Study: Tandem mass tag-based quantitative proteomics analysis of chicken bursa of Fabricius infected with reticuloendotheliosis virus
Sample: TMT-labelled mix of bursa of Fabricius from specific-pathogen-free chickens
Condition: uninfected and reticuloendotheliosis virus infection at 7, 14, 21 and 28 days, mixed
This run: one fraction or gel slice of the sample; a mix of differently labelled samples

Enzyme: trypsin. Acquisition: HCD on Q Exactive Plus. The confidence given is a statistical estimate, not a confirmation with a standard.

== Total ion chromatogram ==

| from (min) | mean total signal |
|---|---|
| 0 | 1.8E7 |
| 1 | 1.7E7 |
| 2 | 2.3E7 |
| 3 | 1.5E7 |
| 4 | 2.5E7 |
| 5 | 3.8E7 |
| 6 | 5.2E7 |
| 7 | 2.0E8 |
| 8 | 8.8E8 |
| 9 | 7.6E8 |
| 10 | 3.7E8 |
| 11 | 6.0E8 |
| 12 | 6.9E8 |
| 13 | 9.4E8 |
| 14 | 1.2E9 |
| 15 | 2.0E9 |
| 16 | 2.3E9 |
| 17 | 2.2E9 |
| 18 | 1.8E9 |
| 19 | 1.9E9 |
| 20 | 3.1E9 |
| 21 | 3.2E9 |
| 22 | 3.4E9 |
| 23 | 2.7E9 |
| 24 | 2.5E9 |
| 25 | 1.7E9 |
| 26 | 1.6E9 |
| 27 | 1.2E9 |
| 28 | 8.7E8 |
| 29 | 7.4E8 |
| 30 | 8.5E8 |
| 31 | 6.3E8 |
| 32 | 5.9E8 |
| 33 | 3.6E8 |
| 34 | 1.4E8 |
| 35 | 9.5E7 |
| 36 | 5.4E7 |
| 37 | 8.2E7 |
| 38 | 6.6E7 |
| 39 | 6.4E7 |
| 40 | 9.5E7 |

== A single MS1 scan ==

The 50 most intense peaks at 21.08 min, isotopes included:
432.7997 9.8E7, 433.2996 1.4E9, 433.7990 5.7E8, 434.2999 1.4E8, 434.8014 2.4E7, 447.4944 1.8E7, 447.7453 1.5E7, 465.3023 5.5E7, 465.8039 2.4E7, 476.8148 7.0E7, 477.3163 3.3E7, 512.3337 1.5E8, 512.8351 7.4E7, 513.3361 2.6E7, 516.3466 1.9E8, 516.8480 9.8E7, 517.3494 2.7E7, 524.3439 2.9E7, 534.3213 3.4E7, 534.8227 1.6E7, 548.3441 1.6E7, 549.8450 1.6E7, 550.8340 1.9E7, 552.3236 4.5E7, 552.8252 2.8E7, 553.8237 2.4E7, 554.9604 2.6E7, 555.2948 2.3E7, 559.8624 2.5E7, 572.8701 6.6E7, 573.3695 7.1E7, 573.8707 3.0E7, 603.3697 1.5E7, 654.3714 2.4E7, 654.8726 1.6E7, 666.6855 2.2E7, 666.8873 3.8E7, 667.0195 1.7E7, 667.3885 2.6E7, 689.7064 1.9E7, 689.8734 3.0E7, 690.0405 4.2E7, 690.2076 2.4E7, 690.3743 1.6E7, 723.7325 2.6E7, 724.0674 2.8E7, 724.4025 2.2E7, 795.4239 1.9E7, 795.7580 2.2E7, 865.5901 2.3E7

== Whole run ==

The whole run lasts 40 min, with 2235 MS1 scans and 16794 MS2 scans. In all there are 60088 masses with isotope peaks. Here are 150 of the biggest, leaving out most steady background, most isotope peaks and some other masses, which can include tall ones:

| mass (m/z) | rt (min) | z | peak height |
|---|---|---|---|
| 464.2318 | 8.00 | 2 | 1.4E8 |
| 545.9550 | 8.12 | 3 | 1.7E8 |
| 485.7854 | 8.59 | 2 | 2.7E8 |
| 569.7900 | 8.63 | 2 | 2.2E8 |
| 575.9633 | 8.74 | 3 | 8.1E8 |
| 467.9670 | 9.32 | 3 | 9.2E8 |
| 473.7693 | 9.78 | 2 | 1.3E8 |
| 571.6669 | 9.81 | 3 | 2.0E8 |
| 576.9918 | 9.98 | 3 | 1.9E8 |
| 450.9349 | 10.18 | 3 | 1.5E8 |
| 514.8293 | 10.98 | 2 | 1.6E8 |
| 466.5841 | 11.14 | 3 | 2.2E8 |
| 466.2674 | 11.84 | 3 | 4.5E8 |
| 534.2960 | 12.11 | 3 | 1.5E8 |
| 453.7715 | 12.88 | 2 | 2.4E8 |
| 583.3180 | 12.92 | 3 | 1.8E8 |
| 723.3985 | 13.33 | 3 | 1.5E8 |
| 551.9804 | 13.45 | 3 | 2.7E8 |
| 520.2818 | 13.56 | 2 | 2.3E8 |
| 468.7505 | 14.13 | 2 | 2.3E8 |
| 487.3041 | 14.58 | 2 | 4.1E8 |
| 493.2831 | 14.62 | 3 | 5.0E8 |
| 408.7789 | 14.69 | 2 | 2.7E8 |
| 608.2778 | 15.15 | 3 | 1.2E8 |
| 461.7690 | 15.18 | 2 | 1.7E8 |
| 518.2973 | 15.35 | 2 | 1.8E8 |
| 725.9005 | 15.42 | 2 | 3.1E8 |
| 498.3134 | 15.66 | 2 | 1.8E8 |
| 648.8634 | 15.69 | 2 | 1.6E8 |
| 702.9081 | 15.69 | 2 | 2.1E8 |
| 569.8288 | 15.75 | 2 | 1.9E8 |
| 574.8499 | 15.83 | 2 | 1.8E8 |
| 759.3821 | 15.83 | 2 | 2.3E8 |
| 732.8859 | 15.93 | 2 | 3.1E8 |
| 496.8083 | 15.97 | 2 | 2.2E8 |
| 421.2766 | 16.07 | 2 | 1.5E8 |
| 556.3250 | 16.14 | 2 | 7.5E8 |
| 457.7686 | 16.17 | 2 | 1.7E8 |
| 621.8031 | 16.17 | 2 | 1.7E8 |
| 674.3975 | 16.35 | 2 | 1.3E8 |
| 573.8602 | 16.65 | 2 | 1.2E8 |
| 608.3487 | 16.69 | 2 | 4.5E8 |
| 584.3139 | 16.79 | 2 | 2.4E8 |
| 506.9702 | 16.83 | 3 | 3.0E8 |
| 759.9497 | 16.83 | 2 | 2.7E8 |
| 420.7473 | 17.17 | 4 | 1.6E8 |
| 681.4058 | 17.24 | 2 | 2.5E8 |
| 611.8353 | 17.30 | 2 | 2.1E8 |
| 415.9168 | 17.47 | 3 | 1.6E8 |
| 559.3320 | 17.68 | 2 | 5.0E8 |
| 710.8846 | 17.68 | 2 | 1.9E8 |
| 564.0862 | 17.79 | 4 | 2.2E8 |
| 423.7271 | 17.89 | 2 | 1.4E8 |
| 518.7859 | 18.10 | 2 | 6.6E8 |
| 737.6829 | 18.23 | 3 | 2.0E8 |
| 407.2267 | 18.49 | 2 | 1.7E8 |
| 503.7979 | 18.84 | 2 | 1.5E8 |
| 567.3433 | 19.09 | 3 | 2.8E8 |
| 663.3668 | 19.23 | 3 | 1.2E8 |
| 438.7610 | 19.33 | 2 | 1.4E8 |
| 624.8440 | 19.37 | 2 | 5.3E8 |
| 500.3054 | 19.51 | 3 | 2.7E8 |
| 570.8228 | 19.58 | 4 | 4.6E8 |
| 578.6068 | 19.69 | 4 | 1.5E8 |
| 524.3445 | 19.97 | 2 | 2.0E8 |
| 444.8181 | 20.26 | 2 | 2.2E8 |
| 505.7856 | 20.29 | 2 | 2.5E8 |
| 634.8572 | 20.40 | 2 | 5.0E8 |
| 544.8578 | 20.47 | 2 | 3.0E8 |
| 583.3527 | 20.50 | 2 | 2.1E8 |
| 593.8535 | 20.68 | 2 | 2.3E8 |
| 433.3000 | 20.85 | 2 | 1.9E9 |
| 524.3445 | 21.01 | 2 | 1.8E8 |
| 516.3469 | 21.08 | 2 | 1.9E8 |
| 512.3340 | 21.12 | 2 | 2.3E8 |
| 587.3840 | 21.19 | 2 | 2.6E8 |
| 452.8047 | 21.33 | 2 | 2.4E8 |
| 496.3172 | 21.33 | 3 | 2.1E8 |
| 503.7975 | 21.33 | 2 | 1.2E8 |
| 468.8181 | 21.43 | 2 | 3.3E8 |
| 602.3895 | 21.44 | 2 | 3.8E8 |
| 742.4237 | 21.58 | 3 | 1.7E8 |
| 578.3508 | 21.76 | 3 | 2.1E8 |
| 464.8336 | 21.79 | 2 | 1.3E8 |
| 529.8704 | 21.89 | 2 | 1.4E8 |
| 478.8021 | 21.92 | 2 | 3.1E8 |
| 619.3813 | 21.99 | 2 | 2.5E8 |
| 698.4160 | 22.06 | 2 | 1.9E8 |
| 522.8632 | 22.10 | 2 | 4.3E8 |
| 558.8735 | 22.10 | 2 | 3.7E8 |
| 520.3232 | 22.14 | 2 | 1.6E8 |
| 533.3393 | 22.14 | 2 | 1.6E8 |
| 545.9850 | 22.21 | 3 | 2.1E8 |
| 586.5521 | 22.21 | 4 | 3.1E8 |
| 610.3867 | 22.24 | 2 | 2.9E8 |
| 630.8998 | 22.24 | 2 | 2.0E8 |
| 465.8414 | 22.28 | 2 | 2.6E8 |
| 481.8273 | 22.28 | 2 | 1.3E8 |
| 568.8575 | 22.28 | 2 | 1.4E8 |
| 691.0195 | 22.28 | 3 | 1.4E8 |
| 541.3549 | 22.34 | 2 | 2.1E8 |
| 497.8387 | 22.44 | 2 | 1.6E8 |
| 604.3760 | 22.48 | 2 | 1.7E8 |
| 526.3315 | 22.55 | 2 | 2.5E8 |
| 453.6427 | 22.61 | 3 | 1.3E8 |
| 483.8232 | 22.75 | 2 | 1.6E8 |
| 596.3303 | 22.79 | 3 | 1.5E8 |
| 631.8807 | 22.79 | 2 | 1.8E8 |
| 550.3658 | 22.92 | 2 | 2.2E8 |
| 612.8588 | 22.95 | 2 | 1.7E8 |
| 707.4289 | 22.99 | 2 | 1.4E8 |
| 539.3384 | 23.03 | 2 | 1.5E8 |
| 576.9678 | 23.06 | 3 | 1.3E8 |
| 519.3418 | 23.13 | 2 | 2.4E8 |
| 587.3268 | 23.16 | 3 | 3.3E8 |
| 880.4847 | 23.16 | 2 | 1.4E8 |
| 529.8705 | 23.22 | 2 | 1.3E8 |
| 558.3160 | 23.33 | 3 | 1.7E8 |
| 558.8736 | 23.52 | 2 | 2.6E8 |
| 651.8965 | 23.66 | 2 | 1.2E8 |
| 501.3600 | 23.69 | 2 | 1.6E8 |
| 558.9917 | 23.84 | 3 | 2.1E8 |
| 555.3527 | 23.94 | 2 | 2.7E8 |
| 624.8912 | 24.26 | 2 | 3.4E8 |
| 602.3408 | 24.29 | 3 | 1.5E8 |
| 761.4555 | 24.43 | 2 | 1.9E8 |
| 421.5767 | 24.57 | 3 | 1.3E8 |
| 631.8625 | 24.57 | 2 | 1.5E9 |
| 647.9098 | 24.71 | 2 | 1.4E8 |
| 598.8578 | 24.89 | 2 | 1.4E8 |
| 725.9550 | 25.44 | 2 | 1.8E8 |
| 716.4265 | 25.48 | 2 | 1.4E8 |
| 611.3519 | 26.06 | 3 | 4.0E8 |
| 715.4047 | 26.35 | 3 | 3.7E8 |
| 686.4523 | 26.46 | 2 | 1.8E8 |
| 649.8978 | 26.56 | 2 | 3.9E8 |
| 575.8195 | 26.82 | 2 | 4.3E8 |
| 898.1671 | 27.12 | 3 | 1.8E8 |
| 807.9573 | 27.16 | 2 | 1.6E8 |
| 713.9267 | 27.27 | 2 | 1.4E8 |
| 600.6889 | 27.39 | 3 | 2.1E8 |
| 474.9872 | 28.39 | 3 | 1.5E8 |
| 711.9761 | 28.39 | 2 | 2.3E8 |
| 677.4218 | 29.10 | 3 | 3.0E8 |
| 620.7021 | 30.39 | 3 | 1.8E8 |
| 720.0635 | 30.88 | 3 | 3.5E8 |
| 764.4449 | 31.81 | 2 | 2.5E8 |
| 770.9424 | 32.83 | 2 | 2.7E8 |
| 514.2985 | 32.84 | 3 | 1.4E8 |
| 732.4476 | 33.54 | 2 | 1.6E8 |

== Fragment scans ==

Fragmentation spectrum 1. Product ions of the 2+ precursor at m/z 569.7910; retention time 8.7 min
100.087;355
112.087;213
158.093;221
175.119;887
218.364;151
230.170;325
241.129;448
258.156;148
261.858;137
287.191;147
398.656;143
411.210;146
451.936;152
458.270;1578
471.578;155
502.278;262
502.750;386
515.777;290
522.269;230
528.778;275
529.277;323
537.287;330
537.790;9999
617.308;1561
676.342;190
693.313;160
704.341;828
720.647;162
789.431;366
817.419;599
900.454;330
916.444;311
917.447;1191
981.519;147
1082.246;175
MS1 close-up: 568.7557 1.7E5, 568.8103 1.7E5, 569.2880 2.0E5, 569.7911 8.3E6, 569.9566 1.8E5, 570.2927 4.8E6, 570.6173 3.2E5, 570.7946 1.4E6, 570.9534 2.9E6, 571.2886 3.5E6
Assignment: (tmt)-GTNDSLM(ox)R - 99%
Source protein: Desmin (DES, P02542)
Peak identities: 537.790 = p-CH4SO++, 458.270 = y(4)-CH4SO, 617.308 = b(4), 175.119 = y(1), 704.341 = b(5), 817.419 = b(6), 789.431 = a(6), 900.454 = b(7)-CH4SO, 230.170 = tag ion, 502.278 = b(3), 522.269 = y(4), 158.093 = y(1)-NH3, 112.087 = imm(R-NH3), 676.342 = a(5), 258.156 = y(2)-CH4SO, 287.191 = b(1)

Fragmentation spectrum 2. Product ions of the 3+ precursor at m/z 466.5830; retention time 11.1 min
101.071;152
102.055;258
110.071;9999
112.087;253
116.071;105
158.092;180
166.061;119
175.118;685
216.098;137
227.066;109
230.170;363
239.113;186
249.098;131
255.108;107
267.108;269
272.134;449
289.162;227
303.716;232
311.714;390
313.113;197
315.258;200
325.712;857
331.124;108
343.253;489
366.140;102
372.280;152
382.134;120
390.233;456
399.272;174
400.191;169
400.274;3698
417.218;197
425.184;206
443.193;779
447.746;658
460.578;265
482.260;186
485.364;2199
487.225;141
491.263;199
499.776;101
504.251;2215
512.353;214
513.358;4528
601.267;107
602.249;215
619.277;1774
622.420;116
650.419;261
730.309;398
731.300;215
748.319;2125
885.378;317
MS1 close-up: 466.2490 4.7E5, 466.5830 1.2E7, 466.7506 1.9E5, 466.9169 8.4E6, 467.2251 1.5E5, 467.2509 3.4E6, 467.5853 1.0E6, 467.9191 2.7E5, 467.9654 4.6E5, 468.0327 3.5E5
Assignment: (tmt)-LGIHEDSQNR - 99%
Source protein: Heat shock protein HSP 90-alpha (HSP90AA1, P11501)
Peak identities: 110.071 = imm(H), 513.358 = b(3), 400.274 = b(2), 504.251 = y(4), 485.364 = a(3), 748.319 = y(6), 619.277 = y(5), 325.712 = b(4)++, 443.193 = y(7)++, 175.118 = y(1), 447.746 = b(6)++, 343.253 = b(1), 390.233 = b(5)++, 272.134 = y(2)-NH3, 730.309 = y(6)-H2O, 230.170 = tag ion, 885.378 = y(7), 267.108 = internal-HE, 460.578 = p-H2O+++, 650.419 = b(4), 102.055 = imm(E), 112.087 = imm(R-NH3), 289.162 = y(2), 602.249 = y(5)-NH3, 731.300 = y(6)-NH3, 315.258 = a(1), 491.263 = b(7)++, 417.218 = y(3), 313.113 = internal-DSQ-H2O, 239.113 = internal-HE-CO, 482.260 = b(7)-H2O++, 158.092 = y(1)-NH3, 400.191 = y(3)-NH3, 101.071 = imm(Q), 372.280 = a(2), 487.225 = y(4)-NH3, 216.098 = internal-SQ, 249.098 = internal-HE-H2O, 382.134 = internal-HED, 622.420 = a(4), 331.124 = internal-DSQ, 601.267 = y(5)-H2O

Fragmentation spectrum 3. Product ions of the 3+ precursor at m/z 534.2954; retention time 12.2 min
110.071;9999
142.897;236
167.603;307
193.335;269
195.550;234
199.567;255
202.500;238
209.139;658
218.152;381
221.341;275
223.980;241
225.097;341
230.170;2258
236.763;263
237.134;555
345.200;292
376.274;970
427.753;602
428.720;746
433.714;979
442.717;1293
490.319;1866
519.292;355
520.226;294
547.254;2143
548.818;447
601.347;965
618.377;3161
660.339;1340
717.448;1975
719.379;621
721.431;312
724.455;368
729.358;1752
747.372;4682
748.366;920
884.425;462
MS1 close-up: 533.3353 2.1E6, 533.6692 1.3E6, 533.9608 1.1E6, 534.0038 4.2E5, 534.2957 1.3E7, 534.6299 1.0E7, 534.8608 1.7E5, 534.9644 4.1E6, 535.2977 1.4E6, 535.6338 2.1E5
Assignment: (tmt)-DSDLSHVQNK(tmt) - 99%
Source protein: Synaptotagmin binding cytoplasmic RNA interacting protein (SYNCRIP, A0A3Q2UAF8)
Peak identities: 110.071 = imm(H), 747.372 = b(5), 618.377 = y(3), 230.170 = tag ion, 547.254 = b(3), 717.448 = y(4), 490.319 = y(2), 729.358 = b(5)-H2O, 660.339 = b(4), 442.717 = b(6)++, 433.714 = b(6)-H2O++, 376.274 = y(1), 601.347 = y(3)-NH3, 209.139 = internal-HV-CO, 719.379 = a(5), 427.753 = y(5)++, 237.134 = internal-HV, 884.425 = b(6), 519.292 = y(7)-NH3++, 225.097 = internal-SH, 345.200 = b(1)

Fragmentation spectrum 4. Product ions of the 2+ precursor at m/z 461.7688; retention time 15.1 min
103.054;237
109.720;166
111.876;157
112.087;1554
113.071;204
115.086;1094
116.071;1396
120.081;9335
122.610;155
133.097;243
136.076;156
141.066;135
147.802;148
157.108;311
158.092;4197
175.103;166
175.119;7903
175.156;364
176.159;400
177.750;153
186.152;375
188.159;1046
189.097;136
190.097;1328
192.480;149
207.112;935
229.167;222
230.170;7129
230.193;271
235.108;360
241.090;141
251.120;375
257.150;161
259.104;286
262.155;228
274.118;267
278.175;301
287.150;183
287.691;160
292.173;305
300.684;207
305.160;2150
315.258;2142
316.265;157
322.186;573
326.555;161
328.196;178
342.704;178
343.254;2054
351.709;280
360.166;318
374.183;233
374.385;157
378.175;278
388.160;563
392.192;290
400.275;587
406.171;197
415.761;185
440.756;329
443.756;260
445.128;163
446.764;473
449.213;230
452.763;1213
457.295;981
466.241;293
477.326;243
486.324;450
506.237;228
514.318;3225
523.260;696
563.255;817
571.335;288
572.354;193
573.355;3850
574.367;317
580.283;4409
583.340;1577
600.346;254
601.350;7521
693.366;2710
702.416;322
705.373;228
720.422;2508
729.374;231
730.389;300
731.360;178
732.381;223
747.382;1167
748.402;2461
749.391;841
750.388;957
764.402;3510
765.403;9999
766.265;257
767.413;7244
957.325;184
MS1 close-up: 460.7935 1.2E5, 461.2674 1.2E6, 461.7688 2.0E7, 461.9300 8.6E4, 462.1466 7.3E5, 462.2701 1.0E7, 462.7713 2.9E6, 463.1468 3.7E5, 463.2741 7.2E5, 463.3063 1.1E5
Assignment: (tmt)-LGGGSFR - 99%
Source protein: Keratin, type I cytoskeletal 19 (KRT19, O93256) (or a close relative)
Peak identities: 120.081 = imm(F), 175.119 = y(1), 601.350 = b(5), 230.170 = tag ion, 580.283 = y(6), 158.092 = y(1)-NH3, 573.355 = a(5), 514.318 = b(4), 305.160 = y(2)-NH3, 315.258 = a(1), 343.254 = b(1), 583.340 = b(5)-H2O, 112.087 = imm(R-NH3), 452.763 = p-H2O++, 457.295 = b(3), 207.112 = internal-SF-CO, 563.255 = y(6)-NH3, 523.260 = y(5), 400.275 = b(2), 322.186 = y(2), 486.324 = a(4), 235.108 = internal-SF, 157.108 = y(1)-H2O, 466.241 = y(4), 392.192 = y(3)-NH3, 259.104 = internal-GGGS, 449.213 = y(4)-NH3, 506.237 = y(5)-NH3

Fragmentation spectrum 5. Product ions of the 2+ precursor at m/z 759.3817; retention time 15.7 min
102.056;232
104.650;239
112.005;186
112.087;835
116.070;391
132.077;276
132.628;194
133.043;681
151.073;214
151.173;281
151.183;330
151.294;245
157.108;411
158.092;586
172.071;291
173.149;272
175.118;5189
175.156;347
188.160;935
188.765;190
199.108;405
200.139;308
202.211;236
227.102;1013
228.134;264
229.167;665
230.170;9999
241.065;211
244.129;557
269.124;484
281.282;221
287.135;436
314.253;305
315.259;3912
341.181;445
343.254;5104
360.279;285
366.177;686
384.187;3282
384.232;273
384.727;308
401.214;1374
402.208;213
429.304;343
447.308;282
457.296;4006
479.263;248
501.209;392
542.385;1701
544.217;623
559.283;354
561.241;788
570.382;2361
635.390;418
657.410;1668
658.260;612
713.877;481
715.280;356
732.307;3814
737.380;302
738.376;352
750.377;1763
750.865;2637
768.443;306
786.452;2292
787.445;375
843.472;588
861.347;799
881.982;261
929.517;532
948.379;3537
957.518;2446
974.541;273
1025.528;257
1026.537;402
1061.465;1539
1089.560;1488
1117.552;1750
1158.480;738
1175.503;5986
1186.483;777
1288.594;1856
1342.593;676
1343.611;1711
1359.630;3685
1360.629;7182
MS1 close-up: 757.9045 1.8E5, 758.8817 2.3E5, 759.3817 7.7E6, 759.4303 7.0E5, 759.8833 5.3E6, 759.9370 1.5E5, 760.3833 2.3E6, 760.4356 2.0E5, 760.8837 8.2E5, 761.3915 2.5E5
Assignment: (tmt)-INISEGNC(cam)PER - 99%
Source protein: Poly(rC) binding protein 2 (PCBP2, A0A8V1A118)
Peak identities: 230.170 = tag ion, 1175.503 = y(10), 175.118 = y(1), 343.254 = b(1), 457.296 = b(2), 315.259 = a(1), 732.307 = y(6), 948.379 = y(8), 384.187 = y(3)-NH3, 750.865 = p-NH3++, 957.518 = b(7), 570.382 = b(3), 786.452 = b(5), 750.377 = p-H2O++, 1117.552 = b(8), 542.385 = a(3), 657.410 = b(4), 1061.465 = y(9), 401.214 = y(3), 227.102 = internal-PE, 112.087 = imm(R-NH3), 861.347 = y(7), 561.241 = y(4), 1158.480 = y(10)-NH3, 133.043 = imm(C(cam)), 544.217 = y(4)-NH3, 658.260 = y(5)-NH3, 843.472 = b(6), 158.092 = y(1)-NH3, 929.517 = a(7), 287.135 = y(2)-NH3, 157.108 = y(1)-H2O, 199.108 = internal-PE-CO, 715.280 = y(6)-NH3, 429.304 = a(2), 200.139 = internal-NI-CO, 768.443 = b(5)-H2O, 172.071 = internal-GN, 228.134 = internal-NI, 102.056 = imm(E)

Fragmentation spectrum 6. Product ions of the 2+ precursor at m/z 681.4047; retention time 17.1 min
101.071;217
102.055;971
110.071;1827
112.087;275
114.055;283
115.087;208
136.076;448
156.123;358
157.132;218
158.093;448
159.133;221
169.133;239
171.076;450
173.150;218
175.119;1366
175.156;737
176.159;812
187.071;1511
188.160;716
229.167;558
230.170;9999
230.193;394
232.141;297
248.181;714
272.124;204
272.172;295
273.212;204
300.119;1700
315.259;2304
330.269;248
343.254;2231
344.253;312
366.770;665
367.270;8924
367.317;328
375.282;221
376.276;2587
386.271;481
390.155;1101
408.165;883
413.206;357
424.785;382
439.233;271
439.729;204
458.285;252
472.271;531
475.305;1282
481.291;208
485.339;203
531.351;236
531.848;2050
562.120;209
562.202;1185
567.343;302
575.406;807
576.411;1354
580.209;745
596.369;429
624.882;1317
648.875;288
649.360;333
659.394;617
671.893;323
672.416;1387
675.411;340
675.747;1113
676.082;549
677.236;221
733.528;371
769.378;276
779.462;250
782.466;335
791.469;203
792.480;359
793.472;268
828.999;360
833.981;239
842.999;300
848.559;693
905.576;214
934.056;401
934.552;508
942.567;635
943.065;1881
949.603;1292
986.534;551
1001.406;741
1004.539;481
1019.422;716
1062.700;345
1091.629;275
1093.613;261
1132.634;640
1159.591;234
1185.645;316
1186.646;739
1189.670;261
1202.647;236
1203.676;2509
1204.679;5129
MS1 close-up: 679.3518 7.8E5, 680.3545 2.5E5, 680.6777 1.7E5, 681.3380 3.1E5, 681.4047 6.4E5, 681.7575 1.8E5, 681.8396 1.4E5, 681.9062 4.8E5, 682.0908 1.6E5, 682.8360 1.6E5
Assignment: (ac)-AGELTDK(tmt)K(tmt) - 99%
Source protein: RNA helicase (LOC121108097, A0A8V0ZPM1)
Peak identities: 230.170 = tag ion, 376.276 = y(1), 531.848 = y(5)++, 300.119 = b(3), 624.882 = y(7)++, 949.603 = y(4), 475.305 = y(4)++, 102.055 = imm(E), 848.559 = y(3), 986.534 = b(7), 171.076 = b(2), 596.369 = y(6)++, 733.528 = y(2), 413.206 = b(4), 1062.700 = y(5), 114.055 = b(1), 272.124 = a(3)

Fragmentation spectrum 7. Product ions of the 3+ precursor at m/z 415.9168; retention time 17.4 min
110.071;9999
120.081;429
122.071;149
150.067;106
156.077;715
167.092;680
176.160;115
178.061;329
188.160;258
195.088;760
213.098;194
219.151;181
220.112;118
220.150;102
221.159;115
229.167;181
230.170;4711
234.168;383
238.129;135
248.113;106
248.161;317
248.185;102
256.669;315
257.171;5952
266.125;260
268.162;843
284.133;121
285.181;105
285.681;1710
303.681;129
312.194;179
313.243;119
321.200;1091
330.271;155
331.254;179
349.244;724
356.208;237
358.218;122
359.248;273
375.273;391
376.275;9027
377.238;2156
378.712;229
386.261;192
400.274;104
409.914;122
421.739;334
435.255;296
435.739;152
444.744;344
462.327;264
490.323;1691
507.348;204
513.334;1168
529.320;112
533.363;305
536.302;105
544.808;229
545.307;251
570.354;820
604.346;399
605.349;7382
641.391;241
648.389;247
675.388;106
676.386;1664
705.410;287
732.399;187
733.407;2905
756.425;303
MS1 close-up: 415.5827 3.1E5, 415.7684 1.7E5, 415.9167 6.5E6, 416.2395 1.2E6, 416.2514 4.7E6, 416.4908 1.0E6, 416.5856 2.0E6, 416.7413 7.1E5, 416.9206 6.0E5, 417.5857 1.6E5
Assignment: (tmt)-FLDAGHK(tmt) - 99%
Source protein: Protein disulfide-isomerase A3 (PDIA3, Q8JG64)
Peak identities: 110.071 = imm(H), 376.275 = y(1), 605.349 = b(3), 257.171 = y(2)++, 230.170 = tag ion, 733.407 = b(5), 377.238 = b(1), 285.681 = y(3)++, 490.323 = b(2), 676.386 = b(4), 513.334 = y(2), 321.200 = y(4)++, 570.354 = y(3), 195.088 = internal-GH, 349.244 = a(1), 167.092 = internal-GH-CO, 120.081 = imm(F), 756.425 = y(5), 435.255 = y(6)++, 705.410 = a(5), 359.248 = y(1)-NH3, 462.327 = a(2), 266.125 = internal-AGH, 648.389 = a(4), 641.391 = y(4), 378.712 = y(5)++, 435.739 = b(6)++, 409.914 = p-H2O+++

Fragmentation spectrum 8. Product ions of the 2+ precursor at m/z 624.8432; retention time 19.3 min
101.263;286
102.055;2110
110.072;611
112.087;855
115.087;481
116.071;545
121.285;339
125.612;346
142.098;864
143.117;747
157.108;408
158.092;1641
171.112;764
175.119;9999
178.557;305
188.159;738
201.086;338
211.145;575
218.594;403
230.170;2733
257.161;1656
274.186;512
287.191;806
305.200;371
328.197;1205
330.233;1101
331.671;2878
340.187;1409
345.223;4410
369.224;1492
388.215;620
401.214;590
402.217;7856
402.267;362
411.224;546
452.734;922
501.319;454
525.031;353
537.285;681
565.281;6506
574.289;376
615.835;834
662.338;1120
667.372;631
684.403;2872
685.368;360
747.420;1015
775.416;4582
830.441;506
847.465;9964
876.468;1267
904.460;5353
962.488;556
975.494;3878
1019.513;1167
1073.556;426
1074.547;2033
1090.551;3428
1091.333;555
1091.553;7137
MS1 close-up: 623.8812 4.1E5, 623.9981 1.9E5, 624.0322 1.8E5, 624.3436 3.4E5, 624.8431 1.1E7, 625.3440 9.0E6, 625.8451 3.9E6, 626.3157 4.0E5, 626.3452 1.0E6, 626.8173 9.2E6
Assignment: (tmt)-GDYPLEAVR - 99%
Source protein: Pyruvate kinase PKM (PKM, P00548)
Peak identities: 175.119 = y(1), 847.465 = y(7), 402.217 = b(2), 565.281 = b(3), 904.460 = b(6), 775.416 = b(5), 345.223 = y(3), 975.494 = b(7), 684.403 = y(6), 230.170 = tag ion, 102.055 = imm(E), 257.161 = y(2)-NH3, 158.092 = y(1)-NH3, 340.187 = internal-PLE, 876.468 = a(6), 328.197 = y(3)-NH3, 662.338 = b(4), 747.420 = a(5), 112.087 = imm(R-NH3), 615.835 = p-H2O++, 287.191 = b(1), 171.112 = internal-AV, 143.117 = internal-AV-CO, 537.285 = a(3), 667.372 = y(6)-NH3, 211.145 = internal-PL, 962.488 = y(8), 411.224 = internal-PLEA, 274.186 = y(2), 830.441 = y(7)-NH3, 157.108 = y(1)-H2O, 201.086 = internal-EA

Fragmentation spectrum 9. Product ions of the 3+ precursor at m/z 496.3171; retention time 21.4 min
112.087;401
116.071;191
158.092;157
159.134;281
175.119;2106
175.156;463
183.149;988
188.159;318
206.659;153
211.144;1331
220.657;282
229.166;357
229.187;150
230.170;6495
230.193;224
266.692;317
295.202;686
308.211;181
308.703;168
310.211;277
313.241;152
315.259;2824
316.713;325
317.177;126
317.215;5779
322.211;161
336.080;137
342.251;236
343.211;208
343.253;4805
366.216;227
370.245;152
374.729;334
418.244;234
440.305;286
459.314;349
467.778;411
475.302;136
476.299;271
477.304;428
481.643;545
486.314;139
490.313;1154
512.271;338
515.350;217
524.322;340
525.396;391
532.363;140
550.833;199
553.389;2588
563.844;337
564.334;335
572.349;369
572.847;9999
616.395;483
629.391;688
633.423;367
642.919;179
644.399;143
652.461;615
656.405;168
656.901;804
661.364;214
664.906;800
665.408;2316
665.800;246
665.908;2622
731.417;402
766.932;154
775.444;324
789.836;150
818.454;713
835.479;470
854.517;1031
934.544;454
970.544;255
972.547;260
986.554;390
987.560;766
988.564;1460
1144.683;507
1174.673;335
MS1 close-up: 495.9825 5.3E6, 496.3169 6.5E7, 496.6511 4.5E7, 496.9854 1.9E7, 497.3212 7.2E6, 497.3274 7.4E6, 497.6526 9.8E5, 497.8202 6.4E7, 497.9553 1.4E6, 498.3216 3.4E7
Assignment: (tmt)-IPLVSDTK(tmt)R - 99%
Source protein: Peroxiredoxin-1 (PRDX1, P0CB50)
Peak identities: 572.847 = y(8)++, 230.170 = tag ion, 317.215 = y(3)++, 343.253 = b(1), 315.259 = a(1), 553.389 = b(3), 175.119 = y(1), 211.144 = internal-PL, 490.313 = p-H2O+++, 854.517 = b(6), 183.149 = internal-PL-CO, 818.454 = y(5)-NH3, 652.461 = b(4), 1144.683 = y(8), 616.395 = y(3)-NH3, 835.479 = y(5), 934.544 = y(6), 467.778 = y(6)++, 731.417 = y(4)-NH3, 112.087 = imm(R-NH3), 525.396 = a(3), 633.423 = y(3), 459.314 = internal-TK(tmt), 524.322 = y(7)++, 512.271 = internal-PLVSD, 563.844 = y(8)-H2O++, 564.334 = y(8)-NH3++, 374.729 = y(4)++, 266.692 = y(2)++, 440.305 = b(2), 310.211 = internal-PLV, 418.244 = y(5)++, 366.216 = y(4)-NH3++, 515.350 = y(2)-NH3, 308.211 = y(3)-H2O++, 308.703 = y(3)-NH3++, 158.092 = y(1)-NH3

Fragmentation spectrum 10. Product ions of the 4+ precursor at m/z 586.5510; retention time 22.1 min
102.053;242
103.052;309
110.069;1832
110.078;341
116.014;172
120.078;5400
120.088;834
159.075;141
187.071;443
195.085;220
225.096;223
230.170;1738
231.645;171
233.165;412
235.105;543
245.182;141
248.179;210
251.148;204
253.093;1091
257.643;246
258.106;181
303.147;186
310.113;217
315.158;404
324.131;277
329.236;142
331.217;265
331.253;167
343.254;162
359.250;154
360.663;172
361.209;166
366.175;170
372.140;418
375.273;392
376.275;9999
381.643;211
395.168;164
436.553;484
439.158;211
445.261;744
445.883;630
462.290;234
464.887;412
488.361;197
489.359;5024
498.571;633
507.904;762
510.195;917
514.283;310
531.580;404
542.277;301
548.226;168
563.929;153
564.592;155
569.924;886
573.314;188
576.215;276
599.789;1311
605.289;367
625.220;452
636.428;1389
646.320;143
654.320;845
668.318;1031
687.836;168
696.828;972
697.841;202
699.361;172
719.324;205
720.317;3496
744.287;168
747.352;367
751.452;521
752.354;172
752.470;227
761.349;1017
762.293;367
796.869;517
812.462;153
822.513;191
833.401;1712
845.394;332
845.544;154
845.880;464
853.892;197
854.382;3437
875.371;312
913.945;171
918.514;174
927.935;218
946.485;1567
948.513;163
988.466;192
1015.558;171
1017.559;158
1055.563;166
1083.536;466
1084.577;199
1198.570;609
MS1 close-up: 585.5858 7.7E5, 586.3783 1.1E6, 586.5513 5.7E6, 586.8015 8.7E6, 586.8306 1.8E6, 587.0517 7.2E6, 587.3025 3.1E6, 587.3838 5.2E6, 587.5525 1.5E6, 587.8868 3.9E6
Assignment: (tmt)-TNC(cam)DLLHDHGEADFLK(tmt) - 99%
Source protein: Albumin (ALB, P19121)
Peak identities: 376.275 = y(1), 120.078 = imm(F), 489.359 = y(2), 720.317 = b(4), 854.382 = b(13)++, 110.069 = imm(H), 230.170 = tag ion, 833.401 = b(5), 946.485 = b(6), 636.428 = y(3), 599.789 = b(8)++, 253.093 = internal-HD, 668.318 = b(9)++, 761.349 = b(11)++, 696.828 = b(10)++, 569.924 = b(13)+++, 507.904 = b(11)+++, 445.261 = b(2), 445.883 = b(9)+++, 1198.570 = b(8), 751.452 = y(4), 796.869 = b(12)++, 1083.536 = b(7), 187.071 = internal-GE, 464.887 = b(10)+++, 531.580 = b(12)+++, 605.289 = b(3), 542.277 = b(7)++, 324.131 = internal-HGE, 331.217 = b(1), 225.096 = internal-HD-CO, 195.085 = internal-HG, 310.113 = internal-DHG, 439.158 = internal-DHGE, 251.148 = internal-LH, 573.314 = y(8)++, 258.106 = internal-GEA, 366.175 = internal-LHD, 395.168 = internal-HGEA, 359.250 = y(1)-NH3, 159.075 = internal-GE-CO, 245.182 = y(2)++

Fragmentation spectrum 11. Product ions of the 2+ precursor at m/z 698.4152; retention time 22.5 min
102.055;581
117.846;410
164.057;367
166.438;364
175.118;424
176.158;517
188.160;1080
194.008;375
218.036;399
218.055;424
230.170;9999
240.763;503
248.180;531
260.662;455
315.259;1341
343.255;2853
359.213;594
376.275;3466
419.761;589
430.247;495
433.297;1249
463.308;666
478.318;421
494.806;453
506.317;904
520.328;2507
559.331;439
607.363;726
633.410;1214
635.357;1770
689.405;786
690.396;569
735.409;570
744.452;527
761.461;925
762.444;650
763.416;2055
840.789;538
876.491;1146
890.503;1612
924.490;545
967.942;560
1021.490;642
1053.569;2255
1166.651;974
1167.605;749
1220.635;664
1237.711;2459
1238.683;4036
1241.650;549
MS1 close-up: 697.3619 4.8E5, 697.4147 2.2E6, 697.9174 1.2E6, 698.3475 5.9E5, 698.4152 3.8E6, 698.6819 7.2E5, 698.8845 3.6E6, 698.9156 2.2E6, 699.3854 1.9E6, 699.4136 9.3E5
Assignment: (tmt)-LYEQLSGK(tmt) - 99%
Source protein: Phosphatidylethanolamine-binding protein 1 (PEBP1, A0A8V0ZTA5)
Peak identities: 230.170 = tag ion, 376.275 = y(1), 343.255 = b(1), 520.328 = y(3), 1053.569 = y(7), 763.416 = b(4), 635.357 = b(3), 890.503 = y(6), 315.259 = a(1), 433.297 = y(2), 633.410 = y(4), 876.491 = b(5), 761.461 = y(5), 506.317 = b(2), 689.405 = p-H2O++, 607.363 = a(3), 102.055 = imm(E), 744.452 = y(5)-NH3, 478.318 = a(2)

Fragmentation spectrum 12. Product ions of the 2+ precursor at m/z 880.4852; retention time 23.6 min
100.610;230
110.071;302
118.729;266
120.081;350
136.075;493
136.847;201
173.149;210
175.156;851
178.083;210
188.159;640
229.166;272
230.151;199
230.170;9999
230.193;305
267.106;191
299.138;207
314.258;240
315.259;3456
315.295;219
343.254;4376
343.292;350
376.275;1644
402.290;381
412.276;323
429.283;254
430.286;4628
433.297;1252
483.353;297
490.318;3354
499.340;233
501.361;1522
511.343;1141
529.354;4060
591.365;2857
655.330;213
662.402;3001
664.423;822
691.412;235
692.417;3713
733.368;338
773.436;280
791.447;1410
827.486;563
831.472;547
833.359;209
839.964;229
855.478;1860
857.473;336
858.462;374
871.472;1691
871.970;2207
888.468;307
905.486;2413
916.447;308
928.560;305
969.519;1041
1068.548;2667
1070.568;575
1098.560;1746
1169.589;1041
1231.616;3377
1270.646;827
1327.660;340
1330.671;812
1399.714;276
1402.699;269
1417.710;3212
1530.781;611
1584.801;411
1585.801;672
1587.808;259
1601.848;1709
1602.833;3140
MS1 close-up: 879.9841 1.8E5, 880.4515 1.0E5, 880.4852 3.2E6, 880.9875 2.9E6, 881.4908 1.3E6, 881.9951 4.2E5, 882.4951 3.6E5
Assignment: (tmt)-ISVYYNEATGGK(tmt) - 99%
Source protein: Tubulin beta-7 chain (P09244)
Peak identities: 230.170 = tag ion, 430.286 = b(2), 343.254 = b(1), 529.354 = b(3), 692.417 = b(4), 315.259 = a(1), 1231.616 = y(9), 490.318 = y(3), 1417.710 = y(11), 662.402 = y(5), 591.365 = y(4), 1068.548 = y(8), 905.486 = y(7), 871.970 = p-NH3++, 855.478 = b(5), 1098.560 = b(7), 871.472 = p-H2O++, 376.275 = y(1), 501.361 = a(3), 791.447 = y(6), 433.297 = y(2), 511.343 = b(3)-H2O, 969.519 = b(6), 1169.589 = b(8), 1270.646 = b(9), 664.423 = a(4), 1330.671 = y(10), 1070.568 = a(7), 827.486 = a(5), 136.075 = imm(Y), 402.290 = a(2), 1327.660 = b(10), 412.276 = b(2)-H2O, 888.468 = y(7)-NH3, 773.436 = y(6)-H2O, 1399.714 = y(11)-H2O

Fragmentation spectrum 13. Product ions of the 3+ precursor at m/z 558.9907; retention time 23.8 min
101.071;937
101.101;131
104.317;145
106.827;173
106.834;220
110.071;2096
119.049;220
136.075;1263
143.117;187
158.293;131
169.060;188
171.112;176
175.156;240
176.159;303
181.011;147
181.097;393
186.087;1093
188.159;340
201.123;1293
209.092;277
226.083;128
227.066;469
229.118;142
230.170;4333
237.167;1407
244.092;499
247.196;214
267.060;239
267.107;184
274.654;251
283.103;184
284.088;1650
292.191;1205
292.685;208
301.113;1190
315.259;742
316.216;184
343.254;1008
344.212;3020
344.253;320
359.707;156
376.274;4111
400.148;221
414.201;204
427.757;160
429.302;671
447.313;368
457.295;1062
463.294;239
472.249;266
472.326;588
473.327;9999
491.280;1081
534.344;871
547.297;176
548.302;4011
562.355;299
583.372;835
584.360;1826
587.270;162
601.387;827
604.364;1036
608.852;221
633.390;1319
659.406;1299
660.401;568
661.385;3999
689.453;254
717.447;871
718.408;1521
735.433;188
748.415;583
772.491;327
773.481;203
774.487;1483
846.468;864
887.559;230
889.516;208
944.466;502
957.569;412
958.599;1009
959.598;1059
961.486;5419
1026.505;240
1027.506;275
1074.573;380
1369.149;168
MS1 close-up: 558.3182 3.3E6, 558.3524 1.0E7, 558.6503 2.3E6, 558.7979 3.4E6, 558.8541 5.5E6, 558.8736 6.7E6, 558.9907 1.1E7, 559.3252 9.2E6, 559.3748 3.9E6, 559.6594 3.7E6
Assignment: (tmt)-NFGIGQDIQPK(tmt) - 99%
Source protein: Large ribosomal subunit protein eL8 (RPL7A, P32429)
Peak identities: 473.327 = y(2), 961.486 = b(7), 230.170 = tag ion, 376.274 = y(1), 548.302 = b(3), 661.385 = b(4), 344.212 = b(1), 584.360 = y(3)-NH3, 718.408 = b(5), 237.167 = y(2)++, 633.390 = a(4), 201.123 = internal-DI-CO, 301.113 = internal-GQD, 186.087 = internal-GQ, 491.280 = b(2), 101.071 = imm(Q), 846.468 = b(6), 583.372 = y(3)-H2O, 601.387 = y(3), 944.466 = b(7)-NH3, 244.092 = internal-QD, 1074.573 = b(8), 292.685 = y(3)-NH3++, 414.201 = internal-IGQD, 143.117 = internal-GI-CO, 316.216 = a(1), 171.112 = internal-GI, 229.118 = internal-DI

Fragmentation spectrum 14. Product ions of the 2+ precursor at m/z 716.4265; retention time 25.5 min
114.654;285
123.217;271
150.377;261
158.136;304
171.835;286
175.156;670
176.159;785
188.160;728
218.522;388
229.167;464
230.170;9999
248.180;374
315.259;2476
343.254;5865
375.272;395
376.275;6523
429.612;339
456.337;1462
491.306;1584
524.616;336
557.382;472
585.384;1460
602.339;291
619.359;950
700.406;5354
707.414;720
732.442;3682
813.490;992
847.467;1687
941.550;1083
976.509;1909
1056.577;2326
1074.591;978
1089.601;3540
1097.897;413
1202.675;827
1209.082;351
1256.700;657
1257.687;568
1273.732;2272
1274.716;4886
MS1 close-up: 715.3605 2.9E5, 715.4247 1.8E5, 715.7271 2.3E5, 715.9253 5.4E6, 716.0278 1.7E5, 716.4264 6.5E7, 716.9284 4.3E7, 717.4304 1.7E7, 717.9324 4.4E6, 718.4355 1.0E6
Assignment: (tmt)-IIEDLQDK(tmt) - 99%
Source protein: Keratin 13 (KRT13, A0A8V0ZK24) (or a close relative)
Peak identities: 230.170 = tag ion, 376.275 = y(1), 343.254 = b(1), 700.406 = b(4), 732.442 = y(4), 1089.601 = y(7), 315.259 = a(1), 1056.577 = b(7), 976.509 = y(6), 847.467 = y(5), 491.306 = y(2), 456.337 = b(2), 585.384 = b(3), 941.550 = b(6), 813.490 = b(5), 619.359 = y(3), 707.414 = p-H2O++, 557.382 = a(3), 602.339 = y(3)-NH3

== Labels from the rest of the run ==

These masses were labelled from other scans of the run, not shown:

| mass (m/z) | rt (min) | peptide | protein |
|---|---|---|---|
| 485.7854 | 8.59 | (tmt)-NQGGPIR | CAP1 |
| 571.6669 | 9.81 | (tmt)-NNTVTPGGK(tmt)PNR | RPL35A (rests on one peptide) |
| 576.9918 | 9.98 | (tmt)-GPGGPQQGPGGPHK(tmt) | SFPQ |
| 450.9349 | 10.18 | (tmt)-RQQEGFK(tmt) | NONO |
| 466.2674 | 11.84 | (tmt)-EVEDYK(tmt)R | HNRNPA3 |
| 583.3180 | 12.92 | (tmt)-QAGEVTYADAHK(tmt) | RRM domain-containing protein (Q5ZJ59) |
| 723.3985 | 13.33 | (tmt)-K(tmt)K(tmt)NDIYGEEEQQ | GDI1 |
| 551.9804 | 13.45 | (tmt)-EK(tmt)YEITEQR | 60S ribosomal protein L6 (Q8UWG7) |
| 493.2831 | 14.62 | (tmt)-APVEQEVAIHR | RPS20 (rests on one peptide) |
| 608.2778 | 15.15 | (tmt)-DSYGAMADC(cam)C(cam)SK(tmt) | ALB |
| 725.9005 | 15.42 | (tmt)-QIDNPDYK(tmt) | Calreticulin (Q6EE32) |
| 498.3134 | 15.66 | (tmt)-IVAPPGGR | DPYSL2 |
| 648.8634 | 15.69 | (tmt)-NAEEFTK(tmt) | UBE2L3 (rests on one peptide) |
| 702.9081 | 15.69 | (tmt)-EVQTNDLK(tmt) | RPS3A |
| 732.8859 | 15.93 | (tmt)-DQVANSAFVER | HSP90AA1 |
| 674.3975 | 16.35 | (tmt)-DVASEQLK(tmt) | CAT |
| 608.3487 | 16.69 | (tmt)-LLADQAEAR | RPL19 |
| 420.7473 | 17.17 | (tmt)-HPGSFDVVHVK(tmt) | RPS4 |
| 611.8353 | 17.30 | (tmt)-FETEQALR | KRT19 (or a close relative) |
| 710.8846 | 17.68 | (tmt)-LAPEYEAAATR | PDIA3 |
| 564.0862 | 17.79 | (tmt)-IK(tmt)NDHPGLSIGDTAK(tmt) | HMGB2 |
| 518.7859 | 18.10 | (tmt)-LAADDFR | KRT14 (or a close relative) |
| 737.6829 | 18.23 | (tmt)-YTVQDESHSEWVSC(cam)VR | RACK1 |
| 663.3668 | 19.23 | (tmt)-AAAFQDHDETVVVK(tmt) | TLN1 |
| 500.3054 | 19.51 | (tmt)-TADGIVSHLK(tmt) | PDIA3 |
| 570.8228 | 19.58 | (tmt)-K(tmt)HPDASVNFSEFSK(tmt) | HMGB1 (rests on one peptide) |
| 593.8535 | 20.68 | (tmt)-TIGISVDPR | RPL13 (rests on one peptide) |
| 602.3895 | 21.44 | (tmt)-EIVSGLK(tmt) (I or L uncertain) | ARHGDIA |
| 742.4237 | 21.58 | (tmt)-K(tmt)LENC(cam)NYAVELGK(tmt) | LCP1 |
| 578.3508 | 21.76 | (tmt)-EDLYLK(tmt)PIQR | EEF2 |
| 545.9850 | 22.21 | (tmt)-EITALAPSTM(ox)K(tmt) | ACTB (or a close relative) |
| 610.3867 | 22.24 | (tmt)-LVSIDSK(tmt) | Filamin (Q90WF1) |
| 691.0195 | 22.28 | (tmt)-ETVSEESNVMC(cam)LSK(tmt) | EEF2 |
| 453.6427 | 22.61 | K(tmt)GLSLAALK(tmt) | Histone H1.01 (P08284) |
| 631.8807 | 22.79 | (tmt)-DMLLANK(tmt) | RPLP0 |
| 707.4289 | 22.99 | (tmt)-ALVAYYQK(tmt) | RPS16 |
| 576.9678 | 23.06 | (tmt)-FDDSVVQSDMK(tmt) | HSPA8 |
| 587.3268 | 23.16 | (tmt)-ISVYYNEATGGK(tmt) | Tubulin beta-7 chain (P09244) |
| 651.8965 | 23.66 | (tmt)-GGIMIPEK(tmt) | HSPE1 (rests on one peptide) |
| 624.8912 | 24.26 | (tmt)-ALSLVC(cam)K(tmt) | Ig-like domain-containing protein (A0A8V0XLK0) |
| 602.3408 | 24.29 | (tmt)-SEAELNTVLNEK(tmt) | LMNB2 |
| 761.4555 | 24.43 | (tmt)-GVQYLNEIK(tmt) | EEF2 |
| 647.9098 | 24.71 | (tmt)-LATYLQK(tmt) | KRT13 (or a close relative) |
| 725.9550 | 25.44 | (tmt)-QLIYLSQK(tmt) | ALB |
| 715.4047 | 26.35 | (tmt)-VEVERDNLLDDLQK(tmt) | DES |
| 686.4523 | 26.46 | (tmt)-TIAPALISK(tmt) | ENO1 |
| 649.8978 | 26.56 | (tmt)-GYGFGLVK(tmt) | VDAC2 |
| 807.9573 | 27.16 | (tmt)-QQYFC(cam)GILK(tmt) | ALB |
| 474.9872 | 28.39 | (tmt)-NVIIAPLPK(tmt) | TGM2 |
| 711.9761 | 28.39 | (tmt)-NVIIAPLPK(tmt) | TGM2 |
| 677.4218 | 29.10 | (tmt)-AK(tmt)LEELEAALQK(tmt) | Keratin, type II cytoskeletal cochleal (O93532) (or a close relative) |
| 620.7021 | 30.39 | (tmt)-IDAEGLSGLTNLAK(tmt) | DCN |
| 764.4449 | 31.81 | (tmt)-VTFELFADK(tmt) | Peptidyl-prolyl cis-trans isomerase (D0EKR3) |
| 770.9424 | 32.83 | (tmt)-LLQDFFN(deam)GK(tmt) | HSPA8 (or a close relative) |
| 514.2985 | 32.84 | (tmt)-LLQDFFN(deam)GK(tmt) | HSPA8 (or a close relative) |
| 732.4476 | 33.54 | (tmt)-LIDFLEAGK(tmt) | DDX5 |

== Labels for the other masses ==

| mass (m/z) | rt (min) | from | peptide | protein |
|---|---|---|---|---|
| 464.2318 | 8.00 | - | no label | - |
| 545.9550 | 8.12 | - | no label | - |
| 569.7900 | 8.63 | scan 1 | (tmt)-GTNDSLM(ox)R | DES |
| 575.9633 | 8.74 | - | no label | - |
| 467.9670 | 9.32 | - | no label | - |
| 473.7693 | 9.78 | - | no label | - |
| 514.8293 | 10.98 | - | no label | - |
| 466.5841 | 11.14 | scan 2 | (tmt)-LGIHEDSQNR | HSP90AA1 |
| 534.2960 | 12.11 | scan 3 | (tmt)-DSDLSHVQNK(tmt) | SYNCRIP |
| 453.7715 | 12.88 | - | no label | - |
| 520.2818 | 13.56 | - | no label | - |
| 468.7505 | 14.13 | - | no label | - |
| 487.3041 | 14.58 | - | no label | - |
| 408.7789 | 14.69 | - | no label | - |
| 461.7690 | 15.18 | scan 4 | (tmt)-LGGGSFR | KRT19 (or a close relative) |
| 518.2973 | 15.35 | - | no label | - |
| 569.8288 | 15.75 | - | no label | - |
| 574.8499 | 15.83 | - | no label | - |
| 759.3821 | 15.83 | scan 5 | (tmt)-INISEGNC(cam)PER | PCBP2 |
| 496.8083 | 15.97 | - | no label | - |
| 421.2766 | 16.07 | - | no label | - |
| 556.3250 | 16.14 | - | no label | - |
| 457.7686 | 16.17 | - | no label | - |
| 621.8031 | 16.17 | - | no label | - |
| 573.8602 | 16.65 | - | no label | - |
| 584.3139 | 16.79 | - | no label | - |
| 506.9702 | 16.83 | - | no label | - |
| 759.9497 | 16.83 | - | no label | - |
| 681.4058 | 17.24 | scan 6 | (ac)-AGELTDK(tmt)K(tmt) | RNA helicase (A0A8V0ZPM1) |
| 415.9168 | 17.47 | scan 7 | (tmt)-FLDAGHK(tmt) | PDIA3 |
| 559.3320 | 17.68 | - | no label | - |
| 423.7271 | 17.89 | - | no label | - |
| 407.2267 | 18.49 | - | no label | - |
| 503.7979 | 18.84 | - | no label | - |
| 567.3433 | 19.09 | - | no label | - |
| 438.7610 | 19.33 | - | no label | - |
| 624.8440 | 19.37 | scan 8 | (tmt)-GDYPLEAVR | PKM |
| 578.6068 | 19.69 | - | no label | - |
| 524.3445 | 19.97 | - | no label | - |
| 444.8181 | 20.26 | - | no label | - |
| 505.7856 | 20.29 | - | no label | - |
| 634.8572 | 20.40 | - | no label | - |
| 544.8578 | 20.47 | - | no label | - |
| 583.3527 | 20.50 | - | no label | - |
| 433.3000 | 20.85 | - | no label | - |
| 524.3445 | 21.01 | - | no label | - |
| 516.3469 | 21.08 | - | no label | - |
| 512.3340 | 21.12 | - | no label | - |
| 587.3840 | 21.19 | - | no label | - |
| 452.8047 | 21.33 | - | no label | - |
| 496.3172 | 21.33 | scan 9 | (tmt)-IPLVSDTK(tmt)R | PRDX1 |
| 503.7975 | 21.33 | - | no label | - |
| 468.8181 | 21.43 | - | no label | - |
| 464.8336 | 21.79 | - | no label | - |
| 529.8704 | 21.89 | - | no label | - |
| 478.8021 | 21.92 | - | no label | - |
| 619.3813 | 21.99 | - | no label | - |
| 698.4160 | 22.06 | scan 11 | (tmt)-LYEQLSGK(tmt) | PEBP1 |
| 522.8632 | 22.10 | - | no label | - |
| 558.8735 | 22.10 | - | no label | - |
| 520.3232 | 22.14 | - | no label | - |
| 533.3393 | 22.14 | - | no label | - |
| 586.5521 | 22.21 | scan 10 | (tmt)-TNC(cam)DLLHDHGEADFLK(tmt) | ALB |
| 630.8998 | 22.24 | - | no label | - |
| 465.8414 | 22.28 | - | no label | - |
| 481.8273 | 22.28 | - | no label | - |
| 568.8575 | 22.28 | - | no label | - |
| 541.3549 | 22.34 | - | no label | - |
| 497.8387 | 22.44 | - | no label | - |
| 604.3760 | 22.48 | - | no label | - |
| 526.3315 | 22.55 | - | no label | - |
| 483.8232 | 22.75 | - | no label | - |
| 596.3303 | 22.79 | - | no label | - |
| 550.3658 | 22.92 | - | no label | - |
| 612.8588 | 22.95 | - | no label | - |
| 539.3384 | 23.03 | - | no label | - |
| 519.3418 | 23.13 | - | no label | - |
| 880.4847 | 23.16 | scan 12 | (tmt)-ISVYYNEATGGK(tmt) | Tubulin beta-7 chain (P09244) |
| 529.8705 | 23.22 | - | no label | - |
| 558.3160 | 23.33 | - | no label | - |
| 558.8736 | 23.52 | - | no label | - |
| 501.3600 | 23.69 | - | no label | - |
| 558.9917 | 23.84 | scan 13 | (tmt)-NFGIGQDIQPK(tmt) | RPL7A |
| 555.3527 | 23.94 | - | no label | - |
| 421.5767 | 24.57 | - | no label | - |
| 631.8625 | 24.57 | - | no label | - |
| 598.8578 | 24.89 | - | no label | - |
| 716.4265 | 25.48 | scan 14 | (tmt)-IIEDLQDK(tmt) | KRT13 (or a close relative) |
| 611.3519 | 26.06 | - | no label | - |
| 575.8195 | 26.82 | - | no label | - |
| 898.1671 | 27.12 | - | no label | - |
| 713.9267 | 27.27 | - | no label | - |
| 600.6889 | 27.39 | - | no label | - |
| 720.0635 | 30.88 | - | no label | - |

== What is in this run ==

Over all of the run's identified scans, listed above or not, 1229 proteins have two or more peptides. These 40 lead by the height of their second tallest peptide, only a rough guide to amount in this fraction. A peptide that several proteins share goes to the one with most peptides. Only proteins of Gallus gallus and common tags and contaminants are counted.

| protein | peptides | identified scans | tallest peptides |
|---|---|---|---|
| Pyruvate kinase PKM (PKM, P00548) | 7 | 15 | 5.3E8 3.5E8 4.2E6 |
| Ig-like domain-containing protein (A0A8V0XLK0) | 4 | 15 | 3.6E8 3.4E8 7.8E6 |
| Poly(rC) binding protein 2 (PCBP2, A0A8V1A118) | 3 | 9 | 3.9E8 2.3E8 2.7E7 |
| Heat shock protein HSP 90-alpha (HSP90AA1, P11501) | 7 | 17 | 3.1E8 2.2E8 2.2E7 |
| Desmin (DES, P02542) | 6 | 11 | 3.7E8 2.2E8 1.4E7 |
| Protein disulfide-isomerase A3 (PDIA3, Q8JG64) | 11 | 19 | 2.7E8 1.9E8 1.6E8 |
| Elongation factor 2 (EEF2, Q90705) | 8 | 19 | 2.1E8 1.9E8 1.9E8 |
| Albumin (ALB, P19121) | 11 | 29 | 3.1E8 1.8E8 1.6E8 |
| Keratin, type I cytoskeletal 19 (KRT19, O93256) | 8 | 10 | 2.1E8 1.7E8 3.4E7 |
| Keratin 13 (KRT13, A0A8V0ZK24) | 9 | 15 | 1.4E8 1.4E8 1.4E7 |
| Heat shock cognate 71 kDa protein (HSPA8, O73885) | 7 | 22 | 2.7E8 1.3E8 3.5E7 |
| Tubulin beta-7 chain (P09244) | 15 | 35 | 3.3E8 1.2E8 6.4E7 |
| Lymphocyte cytosolic protein 1 (LCP1, A0A8V0XLM7) | 9 | 16 | 1.7E8 1.1E8 5.3E7 |
| Clathrin heavy chain (CLTC, A0A8V1ABS2) | 6 | 10 | 1.2E8 1.1E8 5.1E7 |
| WD repeat-containing protein 1 (WDR1, O93277) | 4 | 7 | 1.2E8 1.1E8 2.2E7 |
| Transgelin (TAGLN2, A0A8V1ALH2) | 4 | 14 | 1.1E8 1.0E8 3.9E7 |
| Ovotransferrin (P02789) | 7 | 10 | 1.2E8 1.0E8 3.6E7 |
| Filamin (Q90WF1) | 14 | 24 | 2.9E8 9.9E7 7.1E7 |
| Alpha-enolase (ENO1, P51913) | 4 | 11 | 1.8E8 9.1E7 5.4E6 |
| Collagen alpha-3(VI) chain (COL6A3, P15989) | 13 | 22 | 1.2E8 7.9E7 6.7E7 |
| Small ribosomal subunit protein eS6 (RPS6, P47838) | 2 | 10 | 1.2E8 7.9E7 |
| Far upstream element-binding protein 2 (KHSRP, Q8UVD9) | 5 | 6 | 8.0E7 7.6E7 2.1E7 |
| Actin related protein 2/3 complex subunit 1B (ARPC1B, A0A8V0ZJA4) | 2 | 5 | 8.0E7 7.3E7 |
| Multifunctional protein ADE2 (AIRC, P38024) | 3 | 6 | 7.8E7 7.0E7 4.9E5 |
| Lamin-A (LMNA, P13648) | 6 | 10 | 9.5E7 6.9E7 1.5E7 |
| Myosin-9 (MYH9, P14105) | 14 | 25 | 1.1E8 6.8E7 5.9E7 |
| Small ribosomal subunit protein eS4 (RPS4, P47836) | 6 | 7 | 1.6E8 6.8E7 3.8E7 |
| LUC7 like 2, pre-mRNA splicing factor (LUC7L2, Q5ZLW7) | 4 | 8 | 9.6E7 6.3E7 2.7E7 |
| Endoplasmic reticulum chaperone BiP (HSPA5, Q90593) | 6 | 16 | 1.0E8 5.6E7 3.7E7 |
| Protein-glutamine gamma-glutamyltransferase 2 (TGM2, Q01841) | 10 | 14 | 2.3E8 5.5E7 2.8E7 |
| Histone-binding protein RBBP4 (RBBP4, Q9W7I5) | 5 | 6 | 7.1E7 5.4E7 7.7E6 |
| Talin-1 (TLN1, P54939) | 11 | 23 | 1.2E8 5.2E7 2.8E7 |
| Heterochromatin protein 1-binding protein 3 (HP1BP3, Q5ZM33) | 5 | 8 | 1.1E8 5.1E7 7.7E6 |
| Annexin A5 (ANXA5, P17153) | 3 | 4 | 6.0E7 5.0E7 8.2E6 |
| Myosin-11 (MYH11, P10587) | 15 | 26 | 1.1E8 4.8E7 4.2E7 |
| Non-POU domain-containing octamer-binding protein (NONO, A0A8V0YZ19) | 5 | 14 | 1.5E8 4.7E7 4.0E7 |
| Delta(14)-sterol reductase LBR (LBR, P23913) | 4 | 5 | 5.7E7 4.6E7 2.4E7 |
| Cytochrome b-c1 complex subunit 1, mitochondrial (UQCRC1, A0A8V1A3B4) | 4 | 5 | 4.7E7 4.6E7 1.2E7 |
| Calpain-1 catalytic subunit (O42133) | 6 | 8 | 7.0E7 4.4E7 1.5E7 |
| Far upstream element-binding protein 1 (FUBP1, A0A8V0ZP79) | 6 | 9 | 7.8E7 4.2E7 9.0E6 |